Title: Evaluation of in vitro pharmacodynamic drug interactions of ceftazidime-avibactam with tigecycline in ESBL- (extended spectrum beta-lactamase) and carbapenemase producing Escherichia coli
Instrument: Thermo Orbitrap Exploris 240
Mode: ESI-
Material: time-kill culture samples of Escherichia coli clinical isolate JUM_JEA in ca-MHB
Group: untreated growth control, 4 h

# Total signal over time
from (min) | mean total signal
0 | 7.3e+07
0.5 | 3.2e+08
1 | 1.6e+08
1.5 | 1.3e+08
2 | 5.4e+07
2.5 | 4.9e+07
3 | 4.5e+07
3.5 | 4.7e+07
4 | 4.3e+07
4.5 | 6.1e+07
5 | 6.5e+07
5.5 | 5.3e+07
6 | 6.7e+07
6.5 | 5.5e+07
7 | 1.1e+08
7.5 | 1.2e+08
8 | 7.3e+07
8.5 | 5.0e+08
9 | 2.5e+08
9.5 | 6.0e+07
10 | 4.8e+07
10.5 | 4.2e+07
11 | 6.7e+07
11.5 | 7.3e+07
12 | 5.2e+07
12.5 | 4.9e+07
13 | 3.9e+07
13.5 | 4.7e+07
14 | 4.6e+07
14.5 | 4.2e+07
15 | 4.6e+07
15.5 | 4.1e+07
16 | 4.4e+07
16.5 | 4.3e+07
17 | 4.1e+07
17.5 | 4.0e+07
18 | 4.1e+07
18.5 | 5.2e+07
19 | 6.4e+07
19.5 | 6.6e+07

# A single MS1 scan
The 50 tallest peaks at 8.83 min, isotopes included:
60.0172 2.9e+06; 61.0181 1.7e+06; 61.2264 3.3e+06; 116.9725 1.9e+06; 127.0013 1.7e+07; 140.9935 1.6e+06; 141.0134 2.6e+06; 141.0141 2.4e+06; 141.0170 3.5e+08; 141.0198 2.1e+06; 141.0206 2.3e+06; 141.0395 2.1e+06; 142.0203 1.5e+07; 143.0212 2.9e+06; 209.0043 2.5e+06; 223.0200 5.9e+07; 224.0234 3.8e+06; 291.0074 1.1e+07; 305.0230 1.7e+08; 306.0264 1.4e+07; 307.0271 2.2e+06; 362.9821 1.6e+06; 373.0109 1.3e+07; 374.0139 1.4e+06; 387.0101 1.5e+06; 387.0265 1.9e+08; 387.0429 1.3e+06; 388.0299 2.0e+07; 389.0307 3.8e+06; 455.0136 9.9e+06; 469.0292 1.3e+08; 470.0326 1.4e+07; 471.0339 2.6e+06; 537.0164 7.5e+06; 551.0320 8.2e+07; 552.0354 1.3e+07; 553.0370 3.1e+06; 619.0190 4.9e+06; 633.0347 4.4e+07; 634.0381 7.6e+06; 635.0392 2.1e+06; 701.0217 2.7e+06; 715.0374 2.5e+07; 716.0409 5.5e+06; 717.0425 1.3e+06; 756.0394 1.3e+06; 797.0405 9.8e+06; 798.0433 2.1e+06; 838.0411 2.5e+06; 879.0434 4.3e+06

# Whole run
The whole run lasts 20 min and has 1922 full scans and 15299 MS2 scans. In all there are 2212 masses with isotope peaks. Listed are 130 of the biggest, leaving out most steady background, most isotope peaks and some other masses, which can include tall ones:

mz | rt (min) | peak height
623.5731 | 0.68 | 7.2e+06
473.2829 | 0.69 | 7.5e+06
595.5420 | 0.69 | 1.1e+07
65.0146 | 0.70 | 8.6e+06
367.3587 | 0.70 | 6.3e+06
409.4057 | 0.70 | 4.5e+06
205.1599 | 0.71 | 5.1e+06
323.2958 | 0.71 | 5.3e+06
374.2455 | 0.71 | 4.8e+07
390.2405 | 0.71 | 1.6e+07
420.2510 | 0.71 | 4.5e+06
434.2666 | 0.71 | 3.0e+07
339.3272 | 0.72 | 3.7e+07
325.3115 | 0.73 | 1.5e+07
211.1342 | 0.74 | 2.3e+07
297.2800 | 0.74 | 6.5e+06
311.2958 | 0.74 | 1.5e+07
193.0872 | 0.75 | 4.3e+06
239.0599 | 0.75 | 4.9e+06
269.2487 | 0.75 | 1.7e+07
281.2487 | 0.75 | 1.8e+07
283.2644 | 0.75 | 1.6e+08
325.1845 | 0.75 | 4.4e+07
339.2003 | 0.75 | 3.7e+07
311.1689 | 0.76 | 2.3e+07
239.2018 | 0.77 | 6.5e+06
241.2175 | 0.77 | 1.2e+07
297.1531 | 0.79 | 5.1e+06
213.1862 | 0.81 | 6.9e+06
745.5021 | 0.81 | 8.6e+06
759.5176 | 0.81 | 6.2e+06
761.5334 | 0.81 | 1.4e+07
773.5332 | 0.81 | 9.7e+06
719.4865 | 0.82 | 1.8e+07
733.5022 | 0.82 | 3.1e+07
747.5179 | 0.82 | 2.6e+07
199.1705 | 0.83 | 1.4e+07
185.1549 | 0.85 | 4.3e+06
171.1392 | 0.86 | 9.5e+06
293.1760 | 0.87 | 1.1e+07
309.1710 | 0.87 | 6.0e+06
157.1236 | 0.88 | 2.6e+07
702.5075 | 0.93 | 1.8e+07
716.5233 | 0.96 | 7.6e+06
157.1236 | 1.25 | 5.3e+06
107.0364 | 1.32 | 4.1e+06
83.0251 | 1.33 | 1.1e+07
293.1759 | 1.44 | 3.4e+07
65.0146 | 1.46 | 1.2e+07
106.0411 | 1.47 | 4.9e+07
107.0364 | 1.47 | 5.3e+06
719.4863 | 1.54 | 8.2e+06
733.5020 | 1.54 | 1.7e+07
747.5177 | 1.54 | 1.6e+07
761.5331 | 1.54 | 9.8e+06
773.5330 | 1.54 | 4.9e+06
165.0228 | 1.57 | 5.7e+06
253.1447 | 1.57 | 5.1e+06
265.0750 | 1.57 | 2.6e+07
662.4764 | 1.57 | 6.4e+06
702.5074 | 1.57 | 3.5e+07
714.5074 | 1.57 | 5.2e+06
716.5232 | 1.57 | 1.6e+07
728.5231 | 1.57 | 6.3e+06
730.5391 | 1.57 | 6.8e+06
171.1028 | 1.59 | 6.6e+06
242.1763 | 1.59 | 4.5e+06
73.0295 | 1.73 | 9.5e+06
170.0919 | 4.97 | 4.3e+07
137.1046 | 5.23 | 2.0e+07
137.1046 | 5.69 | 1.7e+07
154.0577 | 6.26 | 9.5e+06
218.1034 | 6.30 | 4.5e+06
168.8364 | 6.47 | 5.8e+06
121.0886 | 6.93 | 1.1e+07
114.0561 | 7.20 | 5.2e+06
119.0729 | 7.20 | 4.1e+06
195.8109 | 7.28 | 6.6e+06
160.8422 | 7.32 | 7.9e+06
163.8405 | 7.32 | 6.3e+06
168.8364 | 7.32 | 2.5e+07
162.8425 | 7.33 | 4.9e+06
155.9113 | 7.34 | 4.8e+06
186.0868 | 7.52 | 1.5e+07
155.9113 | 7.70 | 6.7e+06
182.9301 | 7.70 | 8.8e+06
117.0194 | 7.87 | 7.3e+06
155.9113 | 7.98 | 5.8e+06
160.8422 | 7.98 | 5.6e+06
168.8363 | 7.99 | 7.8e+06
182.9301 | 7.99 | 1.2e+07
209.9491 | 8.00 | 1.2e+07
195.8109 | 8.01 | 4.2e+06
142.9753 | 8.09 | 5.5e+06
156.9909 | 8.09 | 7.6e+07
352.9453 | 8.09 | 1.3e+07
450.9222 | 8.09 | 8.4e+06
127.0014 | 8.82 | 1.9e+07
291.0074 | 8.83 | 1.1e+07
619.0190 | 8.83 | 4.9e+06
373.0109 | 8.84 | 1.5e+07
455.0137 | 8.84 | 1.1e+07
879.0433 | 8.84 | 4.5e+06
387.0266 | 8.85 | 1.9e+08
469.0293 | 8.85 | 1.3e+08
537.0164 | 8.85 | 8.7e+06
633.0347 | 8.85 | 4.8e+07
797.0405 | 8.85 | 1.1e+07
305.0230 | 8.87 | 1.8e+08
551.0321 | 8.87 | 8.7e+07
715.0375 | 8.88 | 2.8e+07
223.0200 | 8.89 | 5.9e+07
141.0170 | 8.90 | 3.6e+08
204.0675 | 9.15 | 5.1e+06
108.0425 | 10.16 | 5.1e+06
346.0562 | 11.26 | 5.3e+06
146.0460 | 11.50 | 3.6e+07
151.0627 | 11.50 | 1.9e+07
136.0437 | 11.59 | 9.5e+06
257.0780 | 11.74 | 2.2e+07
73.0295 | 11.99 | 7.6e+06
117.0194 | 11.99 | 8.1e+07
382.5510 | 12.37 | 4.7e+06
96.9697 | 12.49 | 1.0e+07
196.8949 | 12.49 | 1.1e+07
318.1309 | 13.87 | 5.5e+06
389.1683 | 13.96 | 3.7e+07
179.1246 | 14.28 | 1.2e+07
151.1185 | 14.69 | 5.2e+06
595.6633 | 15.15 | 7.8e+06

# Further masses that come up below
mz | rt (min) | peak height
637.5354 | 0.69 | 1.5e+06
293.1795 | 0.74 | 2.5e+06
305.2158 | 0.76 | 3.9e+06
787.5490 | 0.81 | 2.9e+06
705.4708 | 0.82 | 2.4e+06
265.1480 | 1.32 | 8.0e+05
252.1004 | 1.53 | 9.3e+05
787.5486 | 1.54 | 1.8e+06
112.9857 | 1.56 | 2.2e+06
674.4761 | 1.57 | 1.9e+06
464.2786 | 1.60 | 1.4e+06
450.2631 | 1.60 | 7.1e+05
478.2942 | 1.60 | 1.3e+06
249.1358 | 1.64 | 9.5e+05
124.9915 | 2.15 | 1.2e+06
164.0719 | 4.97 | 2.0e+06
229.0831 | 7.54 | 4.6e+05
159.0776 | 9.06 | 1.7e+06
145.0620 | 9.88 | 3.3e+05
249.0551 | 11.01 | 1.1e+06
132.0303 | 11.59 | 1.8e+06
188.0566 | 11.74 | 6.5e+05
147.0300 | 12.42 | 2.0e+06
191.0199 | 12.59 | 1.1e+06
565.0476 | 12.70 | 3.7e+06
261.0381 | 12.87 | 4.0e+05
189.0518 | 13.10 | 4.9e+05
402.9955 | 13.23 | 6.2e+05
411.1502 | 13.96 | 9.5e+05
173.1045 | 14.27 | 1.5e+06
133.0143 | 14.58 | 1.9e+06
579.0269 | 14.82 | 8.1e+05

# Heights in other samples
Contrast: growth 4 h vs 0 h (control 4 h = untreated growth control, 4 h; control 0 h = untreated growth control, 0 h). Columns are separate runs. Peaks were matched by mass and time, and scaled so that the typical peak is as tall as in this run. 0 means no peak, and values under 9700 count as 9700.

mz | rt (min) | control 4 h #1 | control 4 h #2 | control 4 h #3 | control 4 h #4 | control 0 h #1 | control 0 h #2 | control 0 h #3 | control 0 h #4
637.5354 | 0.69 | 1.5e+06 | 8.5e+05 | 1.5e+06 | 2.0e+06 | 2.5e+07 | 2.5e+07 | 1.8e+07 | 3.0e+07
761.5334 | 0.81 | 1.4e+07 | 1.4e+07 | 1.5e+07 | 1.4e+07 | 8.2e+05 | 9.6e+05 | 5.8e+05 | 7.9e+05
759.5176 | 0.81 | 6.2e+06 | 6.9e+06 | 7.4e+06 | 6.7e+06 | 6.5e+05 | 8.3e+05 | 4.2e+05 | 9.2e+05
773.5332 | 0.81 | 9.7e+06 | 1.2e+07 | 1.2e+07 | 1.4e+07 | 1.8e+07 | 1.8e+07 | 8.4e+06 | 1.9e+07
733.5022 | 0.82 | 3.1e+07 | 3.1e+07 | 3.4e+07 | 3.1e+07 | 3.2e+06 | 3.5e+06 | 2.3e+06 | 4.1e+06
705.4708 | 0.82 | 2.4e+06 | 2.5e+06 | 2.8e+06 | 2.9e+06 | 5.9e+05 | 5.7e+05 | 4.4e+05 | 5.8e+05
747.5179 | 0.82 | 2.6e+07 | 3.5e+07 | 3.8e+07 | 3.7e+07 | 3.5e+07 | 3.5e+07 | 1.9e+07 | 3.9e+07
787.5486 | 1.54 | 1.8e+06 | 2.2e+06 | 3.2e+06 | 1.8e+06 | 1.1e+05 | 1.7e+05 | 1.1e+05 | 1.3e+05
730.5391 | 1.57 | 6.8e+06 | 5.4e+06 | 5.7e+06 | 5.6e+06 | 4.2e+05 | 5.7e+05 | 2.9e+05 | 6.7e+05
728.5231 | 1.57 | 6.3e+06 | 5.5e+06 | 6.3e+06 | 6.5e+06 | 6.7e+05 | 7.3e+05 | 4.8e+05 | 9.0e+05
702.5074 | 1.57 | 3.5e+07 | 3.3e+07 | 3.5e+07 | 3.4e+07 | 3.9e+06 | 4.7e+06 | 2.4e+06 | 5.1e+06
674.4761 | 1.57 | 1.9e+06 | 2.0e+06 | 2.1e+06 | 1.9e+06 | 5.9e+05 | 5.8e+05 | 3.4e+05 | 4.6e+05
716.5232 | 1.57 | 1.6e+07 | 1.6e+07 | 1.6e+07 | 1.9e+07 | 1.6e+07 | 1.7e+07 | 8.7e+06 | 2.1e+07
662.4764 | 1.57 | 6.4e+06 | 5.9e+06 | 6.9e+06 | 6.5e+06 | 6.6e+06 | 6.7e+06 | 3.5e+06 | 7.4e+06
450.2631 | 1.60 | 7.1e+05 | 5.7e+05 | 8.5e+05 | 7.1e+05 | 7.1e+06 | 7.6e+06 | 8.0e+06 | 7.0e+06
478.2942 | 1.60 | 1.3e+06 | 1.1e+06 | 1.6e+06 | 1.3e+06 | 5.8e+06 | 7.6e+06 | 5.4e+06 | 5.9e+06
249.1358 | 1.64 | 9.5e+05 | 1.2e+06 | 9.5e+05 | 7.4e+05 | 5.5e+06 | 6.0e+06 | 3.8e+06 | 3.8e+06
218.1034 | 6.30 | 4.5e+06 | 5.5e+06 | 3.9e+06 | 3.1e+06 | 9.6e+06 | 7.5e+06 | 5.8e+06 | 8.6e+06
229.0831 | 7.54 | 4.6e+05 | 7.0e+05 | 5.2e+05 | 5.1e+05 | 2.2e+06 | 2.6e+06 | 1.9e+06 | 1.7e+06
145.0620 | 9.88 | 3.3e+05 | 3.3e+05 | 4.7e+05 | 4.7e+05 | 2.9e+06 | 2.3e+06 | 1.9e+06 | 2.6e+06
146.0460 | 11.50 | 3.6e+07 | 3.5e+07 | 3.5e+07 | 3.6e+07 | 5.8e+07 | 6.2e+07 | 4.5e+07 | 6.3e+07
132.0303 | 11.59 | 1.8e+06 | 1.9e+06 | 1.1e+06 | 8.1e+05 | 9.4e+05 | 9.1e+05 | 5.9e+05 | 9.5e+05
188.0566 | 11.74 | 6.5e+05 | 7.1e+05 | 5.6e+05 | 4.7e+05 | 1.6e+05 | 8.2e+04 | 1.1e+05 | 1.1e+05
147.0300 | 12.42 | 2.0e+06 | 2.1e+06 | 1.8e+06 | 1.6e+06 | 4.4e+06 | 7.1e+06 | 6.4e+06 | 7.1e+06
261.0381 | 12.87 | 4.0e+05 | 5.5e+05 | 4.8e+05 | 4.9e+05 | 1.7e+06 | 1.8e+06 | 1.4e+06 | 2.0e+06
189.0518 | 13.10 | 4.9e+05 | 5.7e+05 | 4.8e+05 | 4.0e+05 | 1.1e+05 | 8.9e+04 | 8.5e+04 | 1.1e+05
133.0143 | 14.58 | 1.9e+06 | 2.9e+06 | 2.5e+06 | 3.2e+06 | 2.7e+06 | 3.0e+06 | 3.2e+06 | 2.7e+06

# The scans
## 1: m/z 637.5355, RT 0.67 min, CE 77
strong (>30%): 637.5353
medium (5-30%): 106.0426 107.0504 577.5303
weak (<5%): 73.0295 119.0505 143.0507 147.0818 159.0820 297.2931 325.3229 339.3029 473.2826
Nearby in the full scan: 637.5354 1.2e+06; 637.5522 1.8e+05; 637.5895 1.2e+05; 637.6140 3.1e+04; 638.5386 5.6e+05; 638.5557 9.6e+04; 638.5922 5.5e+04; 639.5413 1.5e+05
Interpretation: Likely 2-octaprenylphenol, CC(C)=CCCC(C)=CCCC(C)=CCCC(C)=CCCC(C)=CCCC(C)=CCCC(C)=CCCC(C)=CCc1ccccc1O (C46H70O, [M-H]-). Confidence 0.71. Likely class: Prenol lipids.
Structure candidates for C46H70O [M-H]-, most likely first: 2-octaprenylphenol, CC(C)=CCCC(C)=CCCC(C)=CCCC(C)=CCCC(C)=CCCC(C)=CCCC(C)=CCCC(C)=CCc1ccccc1O: 0.71; none of these: 0.29
Annotated peaks: 106.0426 C7H6O-•; 107.0504 C7H7O- (*Cc1ccccc1O); 119.0505 C8H7O-; 143.0507 C10H7O-; 147.0818 C10H11O- (*C(C)=CCc1ccccc1O); 159.0820 C11H11O- (*CC(C)=CCc1ccccc1O); 637.5353 C46H69O- precursor

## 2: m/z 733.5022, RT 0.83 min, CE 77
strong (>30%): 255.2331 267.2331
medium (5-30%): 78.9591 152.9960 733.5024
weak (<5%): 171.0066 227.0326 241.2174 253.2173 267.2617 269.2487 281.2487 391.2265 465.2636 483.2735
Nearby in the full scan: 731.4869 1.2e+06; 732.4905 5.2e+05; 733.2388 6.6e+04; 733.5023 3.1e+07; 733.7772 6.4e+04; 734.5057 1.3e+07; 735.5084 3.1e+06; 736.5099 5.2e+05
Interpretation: Fragments are those of a phosphatidylglycerol (or its isomer BMP). Mass fits PG 16:0_17:1, C39H75O10P, as [M-H]-. Chain lengths come from the fragments; sn-positions and double-bond positions are open.
Annotated peaks: 78.9591 O3P-; 152.9960 C3H6O5P-; 255.2331 C16H31O2-; 267.2331 C17H31O2-; 281.2487 C18H33O2-; 733.5024 C39H74O10P- precursor

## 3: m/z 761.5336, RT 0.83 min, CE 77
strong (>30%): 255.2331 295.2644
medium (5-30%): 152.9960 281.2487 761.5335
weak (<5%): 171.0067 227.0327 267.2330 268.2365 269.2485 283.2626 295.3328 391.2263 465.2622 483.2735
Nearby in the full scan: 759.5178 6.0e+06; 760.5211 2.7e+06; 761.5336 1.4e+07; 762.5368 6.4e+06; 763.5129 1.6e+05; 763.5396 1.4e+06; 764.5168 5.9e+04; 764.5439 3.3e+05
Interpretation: PG 16:0_19:1, C41H79O10P, [M-H]-; phosphatidylglycerol (or its isomer BMP) by its class-specific fragments.
Annotated peaks: 152.9960 C3H6O5P-; 255.2331 C16H31O2-; 269.2485 C17H33O2-; 281.2487 C18H33O2-; 295.2644 C19H35O2-; 761.5335 C41H78O10P- precursor

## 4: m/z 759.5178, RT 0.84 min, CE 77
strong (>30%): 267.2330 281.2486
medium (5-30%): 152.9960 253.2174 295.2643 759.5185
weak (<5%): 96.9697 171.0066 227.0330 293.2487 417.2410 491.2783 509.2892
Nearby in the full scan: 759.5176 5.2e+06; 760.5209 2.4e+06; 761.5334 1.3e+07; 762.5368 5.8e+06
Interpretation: phosphatidylglycerol (or its isomer BMP); PG 17:1_18:1; C41H77O10P; [M-H]-. Chain lengths come from the fragments; sn-positions and double-bond positions are open.
Annotated peaks: 152.9960 C3H6O5P-; 253.2174 C16H29O2-; 267.2330 C17H31O2-; 281.2486 C18H33O2-; 295.2643 C19H35O2-; 759.5185 C41H76O10P- precursor

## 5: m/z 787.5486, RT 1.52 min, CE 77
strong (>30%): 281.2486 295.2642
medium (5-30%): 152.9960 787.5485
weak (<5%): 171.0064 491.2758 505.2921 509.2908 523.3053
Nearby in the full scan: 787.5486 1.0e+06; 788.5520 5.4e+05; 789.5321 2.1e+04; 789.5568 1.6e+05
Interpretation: Fragments are those of a phosphatidylglycerol (or its isomer BMP). Mass fits PG 18:1_19:1, C43H81O10P, as [M-H]-. Double-bond positions are not determined.
Annotated peaks: 152.9960 C3H6O5P-; 281.2486 C18H33O2-; 295.2642 C19H35O2-; 787.5485 C43H80O10P- precursor

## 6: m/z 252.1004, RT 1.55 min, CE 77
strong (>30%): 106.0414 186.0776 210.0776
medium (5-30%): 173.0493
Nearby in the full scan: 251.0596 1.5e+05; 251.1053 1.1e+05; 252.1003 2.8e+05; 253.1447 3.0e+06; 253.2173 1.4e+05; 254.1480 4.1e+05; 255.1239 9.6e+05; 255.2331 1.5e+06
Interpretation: Tentatively Triamterene, Nc1nc(N)c2nc(-c3ccccc3)c(N)nc2n1 or a related isomer (C12H11N7, [M-H]-). Confidence 0.52.
Structure candidates for C12H11N7 [M-H]-, most likely first: Triamterene, Nc1nc(N)c2nc(-c3ccccc3)c(N)nc2n1: 0.48; Cc1cc(C(=N)N)n2nc(-c3ccncc3)nc2n1: 0.05; none of these: 0.47
Annotated peaks: 106.0414 C5H4N3-

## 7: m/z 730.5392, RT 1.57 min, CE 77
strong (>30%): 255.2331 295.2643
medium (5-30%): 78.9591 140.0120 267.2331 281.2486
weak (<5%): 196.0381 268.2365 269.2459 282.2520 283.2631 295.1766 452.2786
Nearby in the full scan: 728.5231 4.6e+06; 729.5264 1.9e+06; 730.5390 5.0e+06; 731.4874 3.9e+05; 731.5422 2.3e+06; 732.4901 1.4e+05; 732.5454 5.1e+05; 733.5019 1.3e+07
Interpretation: PE 16:0_19:1, C40H78NO8P, [M-H]-; phosphatidylethanolamine by its class-specific fragments.
Annotated peaks: 78.9591 O3P-; 140.0120 C2H7NO4P-; 255.2331 C16H31O2-; 267.2331 C17H31O2-; 281.2486 C18H33O2-; 295.2643 C19H35O2-

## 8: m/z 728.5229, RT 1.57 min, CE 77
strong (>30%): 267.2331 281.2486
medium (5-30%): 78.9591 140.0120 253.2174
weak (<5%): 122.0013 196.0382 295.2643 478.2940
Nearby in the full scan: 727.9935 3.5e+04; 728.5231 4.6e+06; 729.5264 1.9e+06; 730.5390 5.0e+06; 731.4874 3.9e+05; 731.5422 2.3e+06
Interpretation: The fragments point to phosphatidylethanolamine: PE 17:1_18:1, C40H76NO8P, [M-H]-.
Annotated peaks: 78.9591 O3P-; 140.0120 C2H7NO4P-; 253.2174 C16H29O2-; 267.2331 C17H31O2-; 281.2486 C18H33O2-

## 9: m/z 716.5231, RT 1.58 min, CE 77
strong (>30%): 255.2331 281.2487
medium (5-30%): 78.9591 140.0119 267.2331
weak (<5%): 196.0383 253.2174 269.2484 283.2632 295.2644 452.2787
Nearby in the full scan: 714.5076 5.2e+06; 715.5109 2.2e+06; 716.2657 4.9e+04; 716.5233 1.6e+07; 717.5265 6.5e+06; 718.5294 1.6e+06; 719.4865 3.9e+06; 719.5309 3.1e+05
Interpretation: Lipid: PE 16:0_18:1 (C39H76NO8P, [M-H]-).
Annotated peaks: 78.9591 O3P-; 140.0119 C2H7NO4P-; 255.2331 C16H31O2-; 267.2331 C17H31O2-; 281.2487 C18H33O2-

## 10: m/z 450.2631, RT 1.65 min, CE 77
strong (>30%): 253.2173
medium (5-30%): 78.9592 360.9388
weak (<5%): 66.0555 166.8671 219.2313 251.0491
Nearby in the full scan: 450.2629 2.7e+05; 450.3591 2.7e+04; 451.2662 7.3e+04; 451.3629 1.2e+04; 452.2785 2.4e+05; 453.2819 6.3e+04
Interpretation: Likely the lipid LPE 16:1 (C21H42NO7P, [M-H]-). Confidence 0.82.
Annotated peaks: 78.9592 O3P-; 253.2173 C16H29O2-

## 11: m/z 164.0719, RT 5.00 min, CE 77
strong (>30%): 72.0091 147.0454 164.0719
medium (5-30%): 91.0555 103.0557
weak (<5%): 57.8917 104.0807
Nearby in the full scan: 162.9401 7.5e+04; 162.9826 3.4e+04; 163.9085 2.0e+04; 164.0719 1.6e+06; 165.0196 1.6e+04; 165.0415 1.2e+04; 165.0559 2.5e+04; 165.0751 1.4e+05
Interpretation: Phenylalanine, NC(Cc1ccccc1)C(=O)O; C9H11NO2, [M-H]-. No standard was run. Confidence 0.97. Likely class: Carboxylic acids and derivatives.
Structure candidates for C9H11NO2 [M-H]-, most likely first: Phenylalanine, NC(Cc1ccccc1)C(=O)O: 0.97; none of these: 0.03
Annotated peaks: 72.0091 C2H2NO2- (loss of C7H8); 91.0555 C7H7- (*Cc1ccccc1); 103.0557 C8H7- (loss of CH3NO2); 147.0454 C9H7O2- (loss of NH3); 164.0719 C9H10NO2- precursor

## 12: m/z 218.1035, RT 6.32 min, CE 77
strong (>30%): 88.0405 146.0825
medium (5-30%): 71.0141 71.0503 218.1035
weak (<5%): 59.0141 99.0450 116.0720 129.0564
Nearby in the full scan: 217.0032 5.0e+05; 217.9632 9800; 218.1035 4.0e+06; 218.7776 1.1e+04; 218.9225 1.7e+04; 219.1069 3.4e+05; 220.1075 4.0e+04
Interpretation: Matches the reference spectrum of pantothenic acid. Formula C9H17NO5, ion [M-H]-, structure CC(C)(CO)C(O)C(=O)NCCC(=O)O.
Annotated peaks: 59.0141 C2H3O2- acetate or sugar cross-ring ion; 71.0141 C3H3O2-; 71.0503 C4H7O- (*C(C)(C)CO); 88.0405 C3H6NO2-; 99.0450 C5H7O2-; 116.0720 C5H10NO2-; 129.0564 C6H9O3- (*C(=O)C(O)C(C)(C)CO); 146.0825 C6H12NO3- (*NC(=O)C(O)C(C)(C)CO); 218.1035 C9H16NO5- precursor

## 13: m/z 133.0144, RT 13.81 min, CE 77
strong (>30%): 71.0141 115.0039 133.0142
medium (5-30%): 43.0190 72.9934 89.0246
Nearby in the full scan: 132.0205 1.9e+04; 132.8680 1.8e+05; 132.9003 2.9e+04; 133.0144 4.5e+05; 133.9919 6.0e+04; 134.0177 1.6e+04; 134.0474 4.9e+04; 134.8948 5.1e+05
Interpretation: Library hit: Malic acid; C4H6O5; [M-H]-; O=C(O)CC(O)C(=O)O. (Hydroxy acids and derivatives).
Annotated peaks: 43.0190 C2H3O- (loss of C2H2O4); 71.0141 C3H3O2- (loss of CH2O3); 72.9934 C2HO3- (loss of C2H4O2); 89.0246 C3H5O3- (loss of CO2); 115.0039 C4H3O4- (loss of H2O); 133.0142 C4H5O5- precursor

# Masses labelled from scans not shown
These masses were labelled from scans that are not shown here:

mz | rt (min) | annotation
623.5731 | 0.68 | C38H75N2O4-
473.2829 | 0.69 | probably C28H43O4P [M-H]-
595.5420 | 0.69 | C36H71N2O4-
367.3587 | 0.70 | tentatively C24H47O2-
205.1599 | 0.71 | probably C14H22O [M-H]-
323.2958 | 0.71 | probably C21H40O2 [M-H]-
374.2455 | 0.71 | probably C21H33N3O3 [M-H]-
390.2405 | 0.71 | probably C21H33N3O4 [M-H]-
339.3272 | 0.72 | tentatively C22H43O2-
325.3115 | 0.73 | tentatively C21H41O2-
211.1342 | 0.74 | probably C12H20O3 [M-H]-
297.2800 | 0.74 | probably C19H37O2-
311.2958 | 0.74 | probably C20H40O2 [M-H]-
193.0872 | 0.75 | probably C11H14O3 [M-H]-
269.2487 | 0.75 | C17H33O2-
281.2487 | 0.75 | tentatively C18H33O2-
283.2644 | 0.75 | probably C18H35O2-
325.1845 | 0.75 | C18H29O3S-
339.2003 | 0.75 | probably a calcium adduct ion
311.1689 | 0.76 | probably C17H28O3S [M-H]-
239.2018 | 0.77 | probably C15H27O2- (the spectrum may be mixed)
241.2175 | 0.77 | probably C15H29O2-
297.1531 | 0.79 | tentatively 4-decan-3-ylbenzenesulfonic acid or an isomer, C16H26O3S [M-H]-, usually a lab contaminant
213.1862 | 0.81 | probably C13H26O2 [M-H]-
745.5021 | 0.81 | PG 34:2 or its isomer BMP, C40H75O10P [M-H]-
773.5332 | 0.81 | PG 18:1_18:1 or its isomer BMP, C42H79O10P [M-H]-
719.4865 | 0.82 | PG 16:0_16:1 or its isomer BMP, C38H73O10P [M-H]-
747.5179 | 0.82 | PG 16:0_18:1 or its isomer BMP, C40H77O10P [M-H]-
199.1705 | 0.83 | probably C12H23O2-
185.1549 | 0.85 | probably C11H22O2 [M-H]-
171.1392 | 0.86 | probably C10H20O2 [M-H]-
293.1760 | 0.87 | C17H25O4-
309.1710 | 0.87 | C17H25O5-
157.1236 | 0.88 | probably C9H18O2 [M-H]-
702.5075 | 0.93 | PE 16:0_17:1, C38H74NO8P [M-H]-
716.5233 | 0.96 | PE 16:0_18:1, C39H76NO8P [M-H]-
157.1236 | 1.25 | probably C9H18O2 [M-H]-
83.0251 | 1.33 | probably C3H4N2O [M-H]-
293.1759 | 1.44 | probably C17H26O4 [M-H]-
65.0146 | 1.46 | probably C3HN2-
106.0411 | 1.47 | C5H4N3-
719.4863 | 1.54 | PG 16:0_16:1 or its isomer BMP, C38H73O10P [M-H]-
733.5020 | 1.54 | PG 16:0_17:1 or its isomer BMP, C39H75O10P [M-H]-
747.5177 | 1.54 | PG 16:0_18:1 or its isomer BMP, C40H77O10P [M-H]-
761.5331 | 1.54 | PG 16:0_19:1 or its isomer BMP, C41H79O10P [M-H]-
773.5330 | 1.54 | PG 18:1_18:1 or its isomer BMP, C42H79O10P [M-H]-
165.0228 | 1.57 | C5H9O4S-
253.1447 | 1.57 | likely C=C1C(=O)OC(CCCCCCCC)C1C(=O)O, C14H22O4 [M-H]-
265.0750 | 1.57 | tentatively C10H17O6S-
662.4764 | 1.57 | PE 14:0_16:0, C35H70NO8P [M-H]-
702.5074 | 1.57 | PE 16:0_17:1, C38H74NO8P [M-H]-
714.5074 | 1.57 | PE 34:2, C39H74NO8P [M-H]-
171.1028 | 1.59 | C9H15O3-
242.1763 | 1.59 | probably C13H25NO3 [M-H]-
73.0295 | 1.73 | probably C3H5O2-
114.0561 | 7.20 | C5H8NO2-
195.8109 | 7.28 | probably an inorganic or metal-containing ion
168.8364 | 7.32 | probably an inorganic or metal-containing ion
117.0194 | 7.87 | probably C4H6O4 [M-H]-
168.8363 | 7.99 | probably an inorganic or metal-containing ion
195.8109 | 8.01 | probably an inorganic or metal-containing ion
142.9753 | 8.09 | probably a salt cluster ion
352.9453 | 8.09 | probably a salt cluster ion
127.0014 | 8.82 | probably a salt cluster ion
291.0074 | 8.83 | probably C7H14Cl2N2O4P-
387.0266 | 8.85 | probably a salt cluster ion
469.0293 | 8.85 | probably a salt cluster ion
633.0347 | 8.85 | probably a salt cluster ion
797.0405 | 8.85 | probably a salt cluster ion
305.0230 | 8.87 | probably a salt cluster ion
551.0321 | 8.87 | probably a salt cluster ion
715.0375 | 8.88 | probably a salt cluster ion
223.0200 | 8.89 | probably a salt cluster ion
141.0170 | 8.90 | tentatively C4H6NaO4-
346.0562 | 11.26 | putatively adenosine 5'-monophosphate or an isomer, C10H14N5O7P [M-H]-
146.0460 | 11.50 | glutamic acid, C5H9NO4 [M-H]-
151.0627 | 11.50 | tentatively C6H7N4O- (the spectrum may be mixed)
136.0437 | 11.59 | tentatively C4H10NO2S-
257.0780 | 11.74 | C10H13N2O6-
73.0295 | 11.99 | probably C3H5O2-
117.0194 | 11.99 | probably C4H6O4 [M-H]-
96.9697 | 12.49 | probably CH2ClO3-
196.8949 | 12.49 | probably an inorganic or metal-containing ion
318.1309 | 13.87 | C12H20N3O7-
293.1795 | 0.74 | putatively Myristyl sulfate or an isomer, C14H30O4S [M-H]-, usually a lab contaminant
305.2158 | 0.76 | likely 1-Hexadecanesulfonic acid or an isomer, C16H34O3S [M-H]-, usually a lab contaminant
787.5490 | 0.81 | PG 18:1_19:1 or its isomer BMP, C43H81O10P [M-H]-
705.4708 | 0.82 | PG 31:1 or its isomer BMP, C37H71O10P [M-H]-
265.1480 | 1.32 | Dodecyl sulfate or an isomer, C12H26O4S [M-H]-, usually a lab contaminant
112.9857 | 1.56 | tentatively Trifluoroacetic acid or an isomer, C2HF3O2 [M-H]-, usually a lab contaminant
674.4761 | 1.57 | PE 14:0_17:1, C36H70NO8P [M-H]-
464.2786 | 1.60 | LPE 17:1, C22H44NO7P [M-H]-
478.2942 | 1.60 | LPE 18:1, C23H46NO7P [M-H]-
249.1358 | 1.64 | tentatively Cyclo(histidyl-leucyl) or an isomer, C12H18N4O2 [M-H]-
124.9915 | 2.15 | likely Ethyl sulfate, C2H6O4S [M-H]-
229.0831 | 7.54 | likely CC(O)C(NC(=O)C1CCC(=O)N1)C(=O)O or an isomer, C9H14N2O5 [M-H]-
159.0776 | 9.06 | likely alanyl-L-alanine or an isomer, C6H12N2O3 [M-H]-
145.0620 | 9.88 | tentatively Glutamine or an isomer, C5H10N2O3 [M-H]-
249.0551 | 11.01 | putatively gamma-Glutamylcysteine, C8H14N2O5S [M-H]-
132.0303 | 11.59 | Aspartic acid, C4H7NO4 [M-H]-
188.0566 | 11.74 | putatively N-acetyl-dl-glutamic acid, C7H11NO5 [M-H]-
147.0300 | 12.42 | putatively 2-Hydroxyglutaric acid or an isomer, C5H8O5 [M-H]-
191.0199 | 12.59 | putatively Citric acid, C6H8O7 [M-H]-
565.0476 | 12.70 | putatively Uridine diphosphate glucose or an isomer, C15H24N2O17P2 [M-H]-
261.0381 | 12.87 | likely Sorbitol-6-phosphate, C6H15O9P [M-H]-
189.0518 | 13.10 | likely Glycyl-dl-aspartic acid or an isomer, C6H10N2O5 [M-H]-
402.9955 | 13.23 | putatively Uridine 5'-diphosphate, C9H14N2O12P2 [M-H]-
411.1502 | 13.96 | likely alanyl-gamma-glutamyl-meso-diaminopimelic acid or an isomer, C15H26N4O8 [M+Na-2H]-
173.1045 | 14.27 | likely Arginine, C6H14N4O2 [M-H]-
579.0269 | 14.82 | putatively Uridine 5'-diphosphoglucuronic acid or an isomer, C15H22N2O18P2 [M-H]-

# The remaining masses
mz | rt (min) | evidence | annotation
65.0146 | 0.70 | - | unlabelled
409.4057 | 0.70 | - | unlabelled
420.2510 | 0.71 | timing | probably [M+HCOO]- of the molecule that gives 374.2455 (C21H33N3O3)
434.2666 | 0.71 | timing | probably [M+CH3COO]- of the molecule that gives 374.2455 (C21H33N3O3)
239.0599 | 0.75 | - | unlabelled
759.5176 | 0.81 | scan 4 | PG 17:1_18:1 or its isomer BMP, C41H77O10P [M-H]-
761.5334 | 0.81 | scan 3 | PG 16:0_19:1 or its isomer BMP, C41H79O10P [M-H]-
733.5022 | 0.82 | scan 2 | PG 16:0_17:1 or its isomer BMP, C39H75O10P [M-H]-
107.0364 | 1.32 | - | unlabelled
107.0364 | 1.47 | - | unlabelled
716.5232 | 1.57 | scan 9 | PE 16:0_18:1, C39H76NO8P [M-H]-
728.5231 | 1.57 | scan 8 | PE 17:1_18:1, C40H76NO8P [M-H]-
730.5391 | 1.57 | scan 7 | PE 16:0_19:1, C40H78NO8P [M-H]-
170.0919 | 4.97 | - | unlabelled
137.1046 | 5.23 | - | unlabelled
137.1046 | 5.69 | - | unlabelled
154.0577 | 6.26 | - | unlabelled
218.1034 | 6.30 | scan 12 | putatively pantothenic acid, C9H17NO5 [M-H]-
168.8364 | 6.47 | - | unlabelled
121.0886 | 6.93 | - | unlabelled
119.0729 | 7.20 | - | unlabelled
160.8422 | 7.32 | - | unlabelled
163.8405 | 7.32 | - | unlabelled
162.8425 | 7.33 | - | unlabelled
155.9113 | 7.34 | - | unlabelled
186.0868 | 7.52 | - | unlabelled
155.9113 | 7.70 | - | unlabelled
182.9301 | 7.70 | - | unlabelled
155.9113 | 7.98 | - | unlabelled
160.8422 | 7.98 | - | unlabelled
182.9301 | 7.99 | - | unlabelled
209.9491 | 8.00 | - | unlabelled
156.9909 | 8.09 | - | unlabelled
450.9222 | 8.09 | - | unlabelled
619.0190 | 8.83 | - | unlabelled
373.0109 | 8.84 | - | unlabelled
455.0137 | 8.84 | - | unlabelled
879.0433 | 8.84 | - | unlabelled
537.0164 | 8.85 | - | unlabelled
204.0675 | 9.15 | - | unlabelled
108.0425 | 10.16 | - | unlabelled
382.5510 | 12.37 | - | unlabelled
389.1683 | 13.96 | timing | probably [M-H]- of the molecule that gives 411.1502 (C15H26N4O8)
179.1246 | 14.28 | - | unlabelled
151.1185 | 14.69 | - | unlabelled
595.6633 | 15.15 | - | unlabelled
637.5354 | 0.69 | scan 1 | likely 2-octaprenylphenol, C46H70O [M-H]-
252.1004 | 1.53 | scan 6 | tentatively Triamterene or an isomer, C12H11N7 [M-H]-
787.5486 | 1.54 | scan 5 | PG 18:1_19:1 or its isomer BMP, C43H81O10P [M-H]-
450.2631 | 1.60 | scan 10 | likely LPE 16:1, C21H42NO7P [M-H]-
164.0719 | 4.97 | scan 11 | Phenylalanine, C9H11NO2 [M-H]-
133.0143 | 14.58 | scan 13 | putatively Malic acid, C4H6O5 [M-H]-

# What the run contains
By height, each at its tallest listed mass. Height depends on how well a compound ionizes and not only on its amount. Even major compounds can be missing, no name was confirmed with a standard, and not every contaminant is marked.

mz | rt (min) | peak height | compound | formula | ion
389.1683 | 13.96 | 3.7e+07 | likely alanyl-gamma-glutamyl-meso-diaminopimelic acid or an isomer | C15H26N4O8 | probably [M-H]-
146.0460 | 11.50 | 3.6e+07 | glutamic acid | C5H9NO4 | [M-H]-
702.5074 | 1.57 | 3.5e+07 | PE 16:0_17:1 | C38H74NO8P | [M-H]-
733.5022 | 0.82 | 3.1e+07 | PG 16:0_17:1 or its isomer BMP | C39H75O10P | [M-H]-
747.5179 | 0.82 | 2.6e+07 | PG 16:0_18:1 or its isomer BMP | C40H77O10P | [M-H]-
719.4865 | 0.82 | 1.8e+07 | PG 16:0_16:1 or its isomer BMP | C38H73O10P | [M-H]-
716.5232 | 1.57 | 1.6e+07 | PE 16:0_18:1 | C39H76NO8P | [M-H]-
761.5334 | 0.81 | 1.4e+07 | PG 16:0_19:1 or its isomer BMP | C41H79O10P | [M-H]-
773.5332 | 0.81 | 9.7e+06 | PG 18:1_18:1 or its isomer BMP | C42H79O10P | [M-H]-
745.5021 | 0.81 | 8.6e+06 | PG 34:2 or its isomer BMP | C40H75O10P | [M-H]-
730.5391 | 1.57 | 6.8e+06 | PE 16:0_19:1 | C40H78NO8P | [M-H]-
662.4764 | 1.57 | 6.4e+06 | PE 14:0_16:0 | C35H70NO8P | [M-H]-
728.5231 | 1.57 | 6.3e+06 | PE 17:1_18:1 | C40H76NO8P | [M-H]-
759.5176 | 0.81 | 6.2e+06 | PG 17:1_18:1 or its isomer BMP | C41H77O10P | [M-H]-
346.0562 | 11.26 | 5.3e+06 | putatively adenosine 5'-monophosphate or an isomer | C10H14N5O7P | [M-H]-
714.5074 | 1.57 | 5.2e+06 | PE 34:2 | C39H74NO8P | [M-H]-
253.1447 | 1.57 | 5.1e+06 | likely C=C1C(=O)OC(CCCCCCCC)C1C(=O)O | C14H22O4 | [M-H]-
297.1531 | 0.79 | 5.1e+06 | tentatively 4-decan-3-ylbenzenesulfonic acid or an isomer, usually a lab contaminant | C16H26O3S | [M-H]-
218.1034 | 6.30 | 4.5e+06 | putatively pantothenic acid | C9H17NO5 | [M-H]-
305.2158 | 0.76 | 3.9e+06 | likely 1-Hexadecanesulfonic acid or an isomer, usually a lab contaminant | C16H34O3S | [M-H]-
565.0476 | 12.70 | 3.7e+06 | putatively Uridine diphosphate glucose or an isomer | C15H24N2O17P2 | [M-H]-
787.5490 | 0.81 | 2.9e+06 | PG 18:1_19:1 or its isomer BMP | C43H81O10P | [M-H]-
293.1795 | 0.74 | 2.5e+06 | putatively Myristyl sulfate or an isomer, usually a lab contaminant | C14H30O4S | [M-H]-
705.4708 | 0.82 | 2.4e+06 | PG 31:1 or its isomer BMP | C37H71O10P | [M-H]-
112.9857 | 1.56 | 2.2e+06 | tentatively Trifluoroacetic acid or an isomer, usually a lab contaminant | C2HF3O2 | [M-H]-
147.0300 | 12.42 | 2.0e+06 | putatively 2-Hydroxyglutaric acid or an isomer | C5H8O5 | [M-H]-
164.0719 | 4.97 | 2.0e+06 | Phenylalanine | C9H11NO2 | [M-H]-
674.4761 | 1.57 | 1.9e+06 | PE 14:0_17:1 | C36H70NO8P | [M-H]-
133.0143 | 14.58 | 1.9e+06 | putatively Malic acid | C4H6O5 | [M-H]-
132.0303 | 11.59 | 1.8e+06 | Aspartic acid | C4H7NO4 | [M-H]-
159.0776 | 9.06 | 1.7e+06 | likely alanyl-L-alanine or an isomer | C6H12N2O3 | [M-H]-
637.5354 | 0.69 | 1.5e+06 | likely 2-octaprenylphenol | C46H70O | [M-H]-
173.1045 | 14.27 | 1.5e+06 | likely Arginine | C6H14N4O2 | [M-H]-
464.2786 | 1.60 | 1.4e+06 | LPE 17:1 | C22H44NO7P | [M-H]-
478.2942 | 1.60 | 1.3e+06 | LPE 18:1 | C23H46NO7P | [M-H]-
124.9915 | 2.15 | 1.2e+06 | likely Ethyl sulfate | C2H6O4S | [M-H]-
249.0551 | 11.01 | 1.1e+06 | putatively gamma-Glutamylcysteine | C8H14N2O5S | [M-H]-
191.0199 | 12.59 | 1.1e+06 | putatively Citric acid | C6H8O7 | [M-H]-
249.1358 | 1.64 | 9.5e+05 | tentatively Cyclo(histidyl-leucyl) or an isomer | C12H18N4O2 | [M-H]-
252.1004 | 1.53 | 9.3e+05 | tentatively Triamterene or an isomer | C12H11N7 | [M-H]-
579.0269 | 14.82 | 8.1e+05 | putatively Uridine 5'-diphosphoglucuronic acid or an isomer | C15H22N2O18P2 | [M-H]-
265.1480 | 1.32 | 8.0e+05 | Dodecyl sulfate or an isomer, usually a lab contaminant | C12H26O4S | [M-H]-
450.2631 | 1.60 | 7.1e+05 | likely LPE 16:1 | C21H42NO7P | [M-H]-
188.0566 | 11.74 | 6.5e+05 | putatively N-acetyl-dl-glutamic acid | C7H11NO5 | [M-H]-
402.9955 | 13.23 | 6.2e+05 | putatively Uridine 5'-diphosphate | C9H14N2O12P2 | [M-H]-

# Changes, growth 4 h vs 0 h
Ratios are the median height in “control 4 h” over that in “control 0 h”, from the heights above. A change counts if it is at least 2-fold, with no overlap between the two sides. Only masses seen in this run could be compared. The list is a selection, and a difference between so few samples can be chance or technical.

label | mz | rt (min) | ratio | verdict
PG 16:0_19:1 or its isomer BMP, C41H79O10P [M-H]- | 761.5334 | 0.81 | 17 | up in control 4 h
PG 18:1_19:1 or its isomer BMP, C43H81O10P [M-H]- | 787.5486 | 1.54 | 17 | up in control 4 h
PE 16:0_19:1, C40H78NO8P [M-H]- | 730.5391 | 1.57 | 11 | up in control 4 h
PG 16:0_17:1 or its isomer BMP, C39H75O10P [M-H]- | 733.5022 | 0.82 | 9.3 | up in control 4 h
PG 17:1_18:1 or its isomer BMP, C41H77O10P [M-H]- | 759.5176 | 0.81 | 9.2 | up in control 4 h
PE 17:1_18:1, C40H76NO8P [M-H]- | 728.5231 | 1.57 | 9 | up in control 4 h
PE 16:0_17:1, C38H74NO8P [M-H]- | 702.5074 | 1.57 | 8 | up in control 4 h
putatively N-acetyl-dl-glutamic acid, C7H11NO5 [M-H]- | 188.0566 | 11.74 | 5.5 | up in control 4 h
likely Glycyl-dl-aspartic acid or an isomer, C6H10N2O5 [M-H]- | 189.0518 | 13.10 | 4.9 | up in control 4 h
PG 31:1 or its isomer BMP, C37H71O10P [M-H]- | 705.4708 | 0.82 | 4.6 | up in control 4 h
PE 14:0_17:1, C36H70NO8P [M-H]- | 674.4761 | 1.57 | 3.8 | up in control 4 h
Aspartic acid, C4H7NO4 [M-H]- | 132.0303 | 11.59 | 1.6 | no clear difference
PG 16:0_18:1 or its isomer BMP, C40H77O10P [M-H]- | 747.5179 | 0.82 | 1 | no clear difference
PE 14:0_16:0, C35H70NO8P [M-H]- | 662.4764 | 1.57 | 0.97 | no clear difference
PE 16:0_18:1, C39H76NO8P [M-H]- | 716.5232 | 1.57 | 0.97 | no clear difference
putatively Malic acid, C4H6O5 [M-H]- | 133.0143 | 14.58 | 0.95 | no clear difference
PG 18:1_18:1 or its isomer BMP, C42H79O10P [M-H]- | 773.5332 | 0.81 | 0.667 | no clear difference
glutamic acid, C5H9NO4 [M-H]- | 146.0460 | 11.50 | 0.59 | no clear difference
putatively pantothenic acid, C9H17NO5 [M-H]- | 218.1034 | 6.30 | 0.52 | no clear difference
putatively 2-Hydroxyglutaric acid or an isomer, C5H8O5 [M-H]- | 147.0300 | 12.42 | 0.28 | down in control 4 h
likely Sorbitol-6-phosphate, C6H15O9P [M-H]- | 261.0381 | 12.87 | 0.28 | down in control 4 h
likely CC(O)C(NC(=O)C1CCC(=O)N1)C(=O)O or an isomer, C9H14N2O5 [M-H]- | 229.0831 | 7.54 | 0.251 | down in control 4 h
LPE 18:1, C23H46NO7P [M-H]- | 478.2942 | 1.60 | 0.22 | down in control 4 h
tentatively Cyclo(histidyl-leucyl) or an isomer, C12H18N4O2 [M-H]- | 249.1358 | 1.64 | 0.2 | down in control 4 h
tentatively Glutamine or an isomer, C5H10N2O3 [M-H]- | 145.0620 | 9.88 | 0.16 | down in control 4 h
likely LPE 16:1, C21H42NO7P [M-H]- | 450.2631 | 1.60 | 0.097 | down in control 4 h
likely 2-octaprenylphenol, C46H70O [M-H]- | 637.5354 | 0.69 | 0.06 | down in control 4 h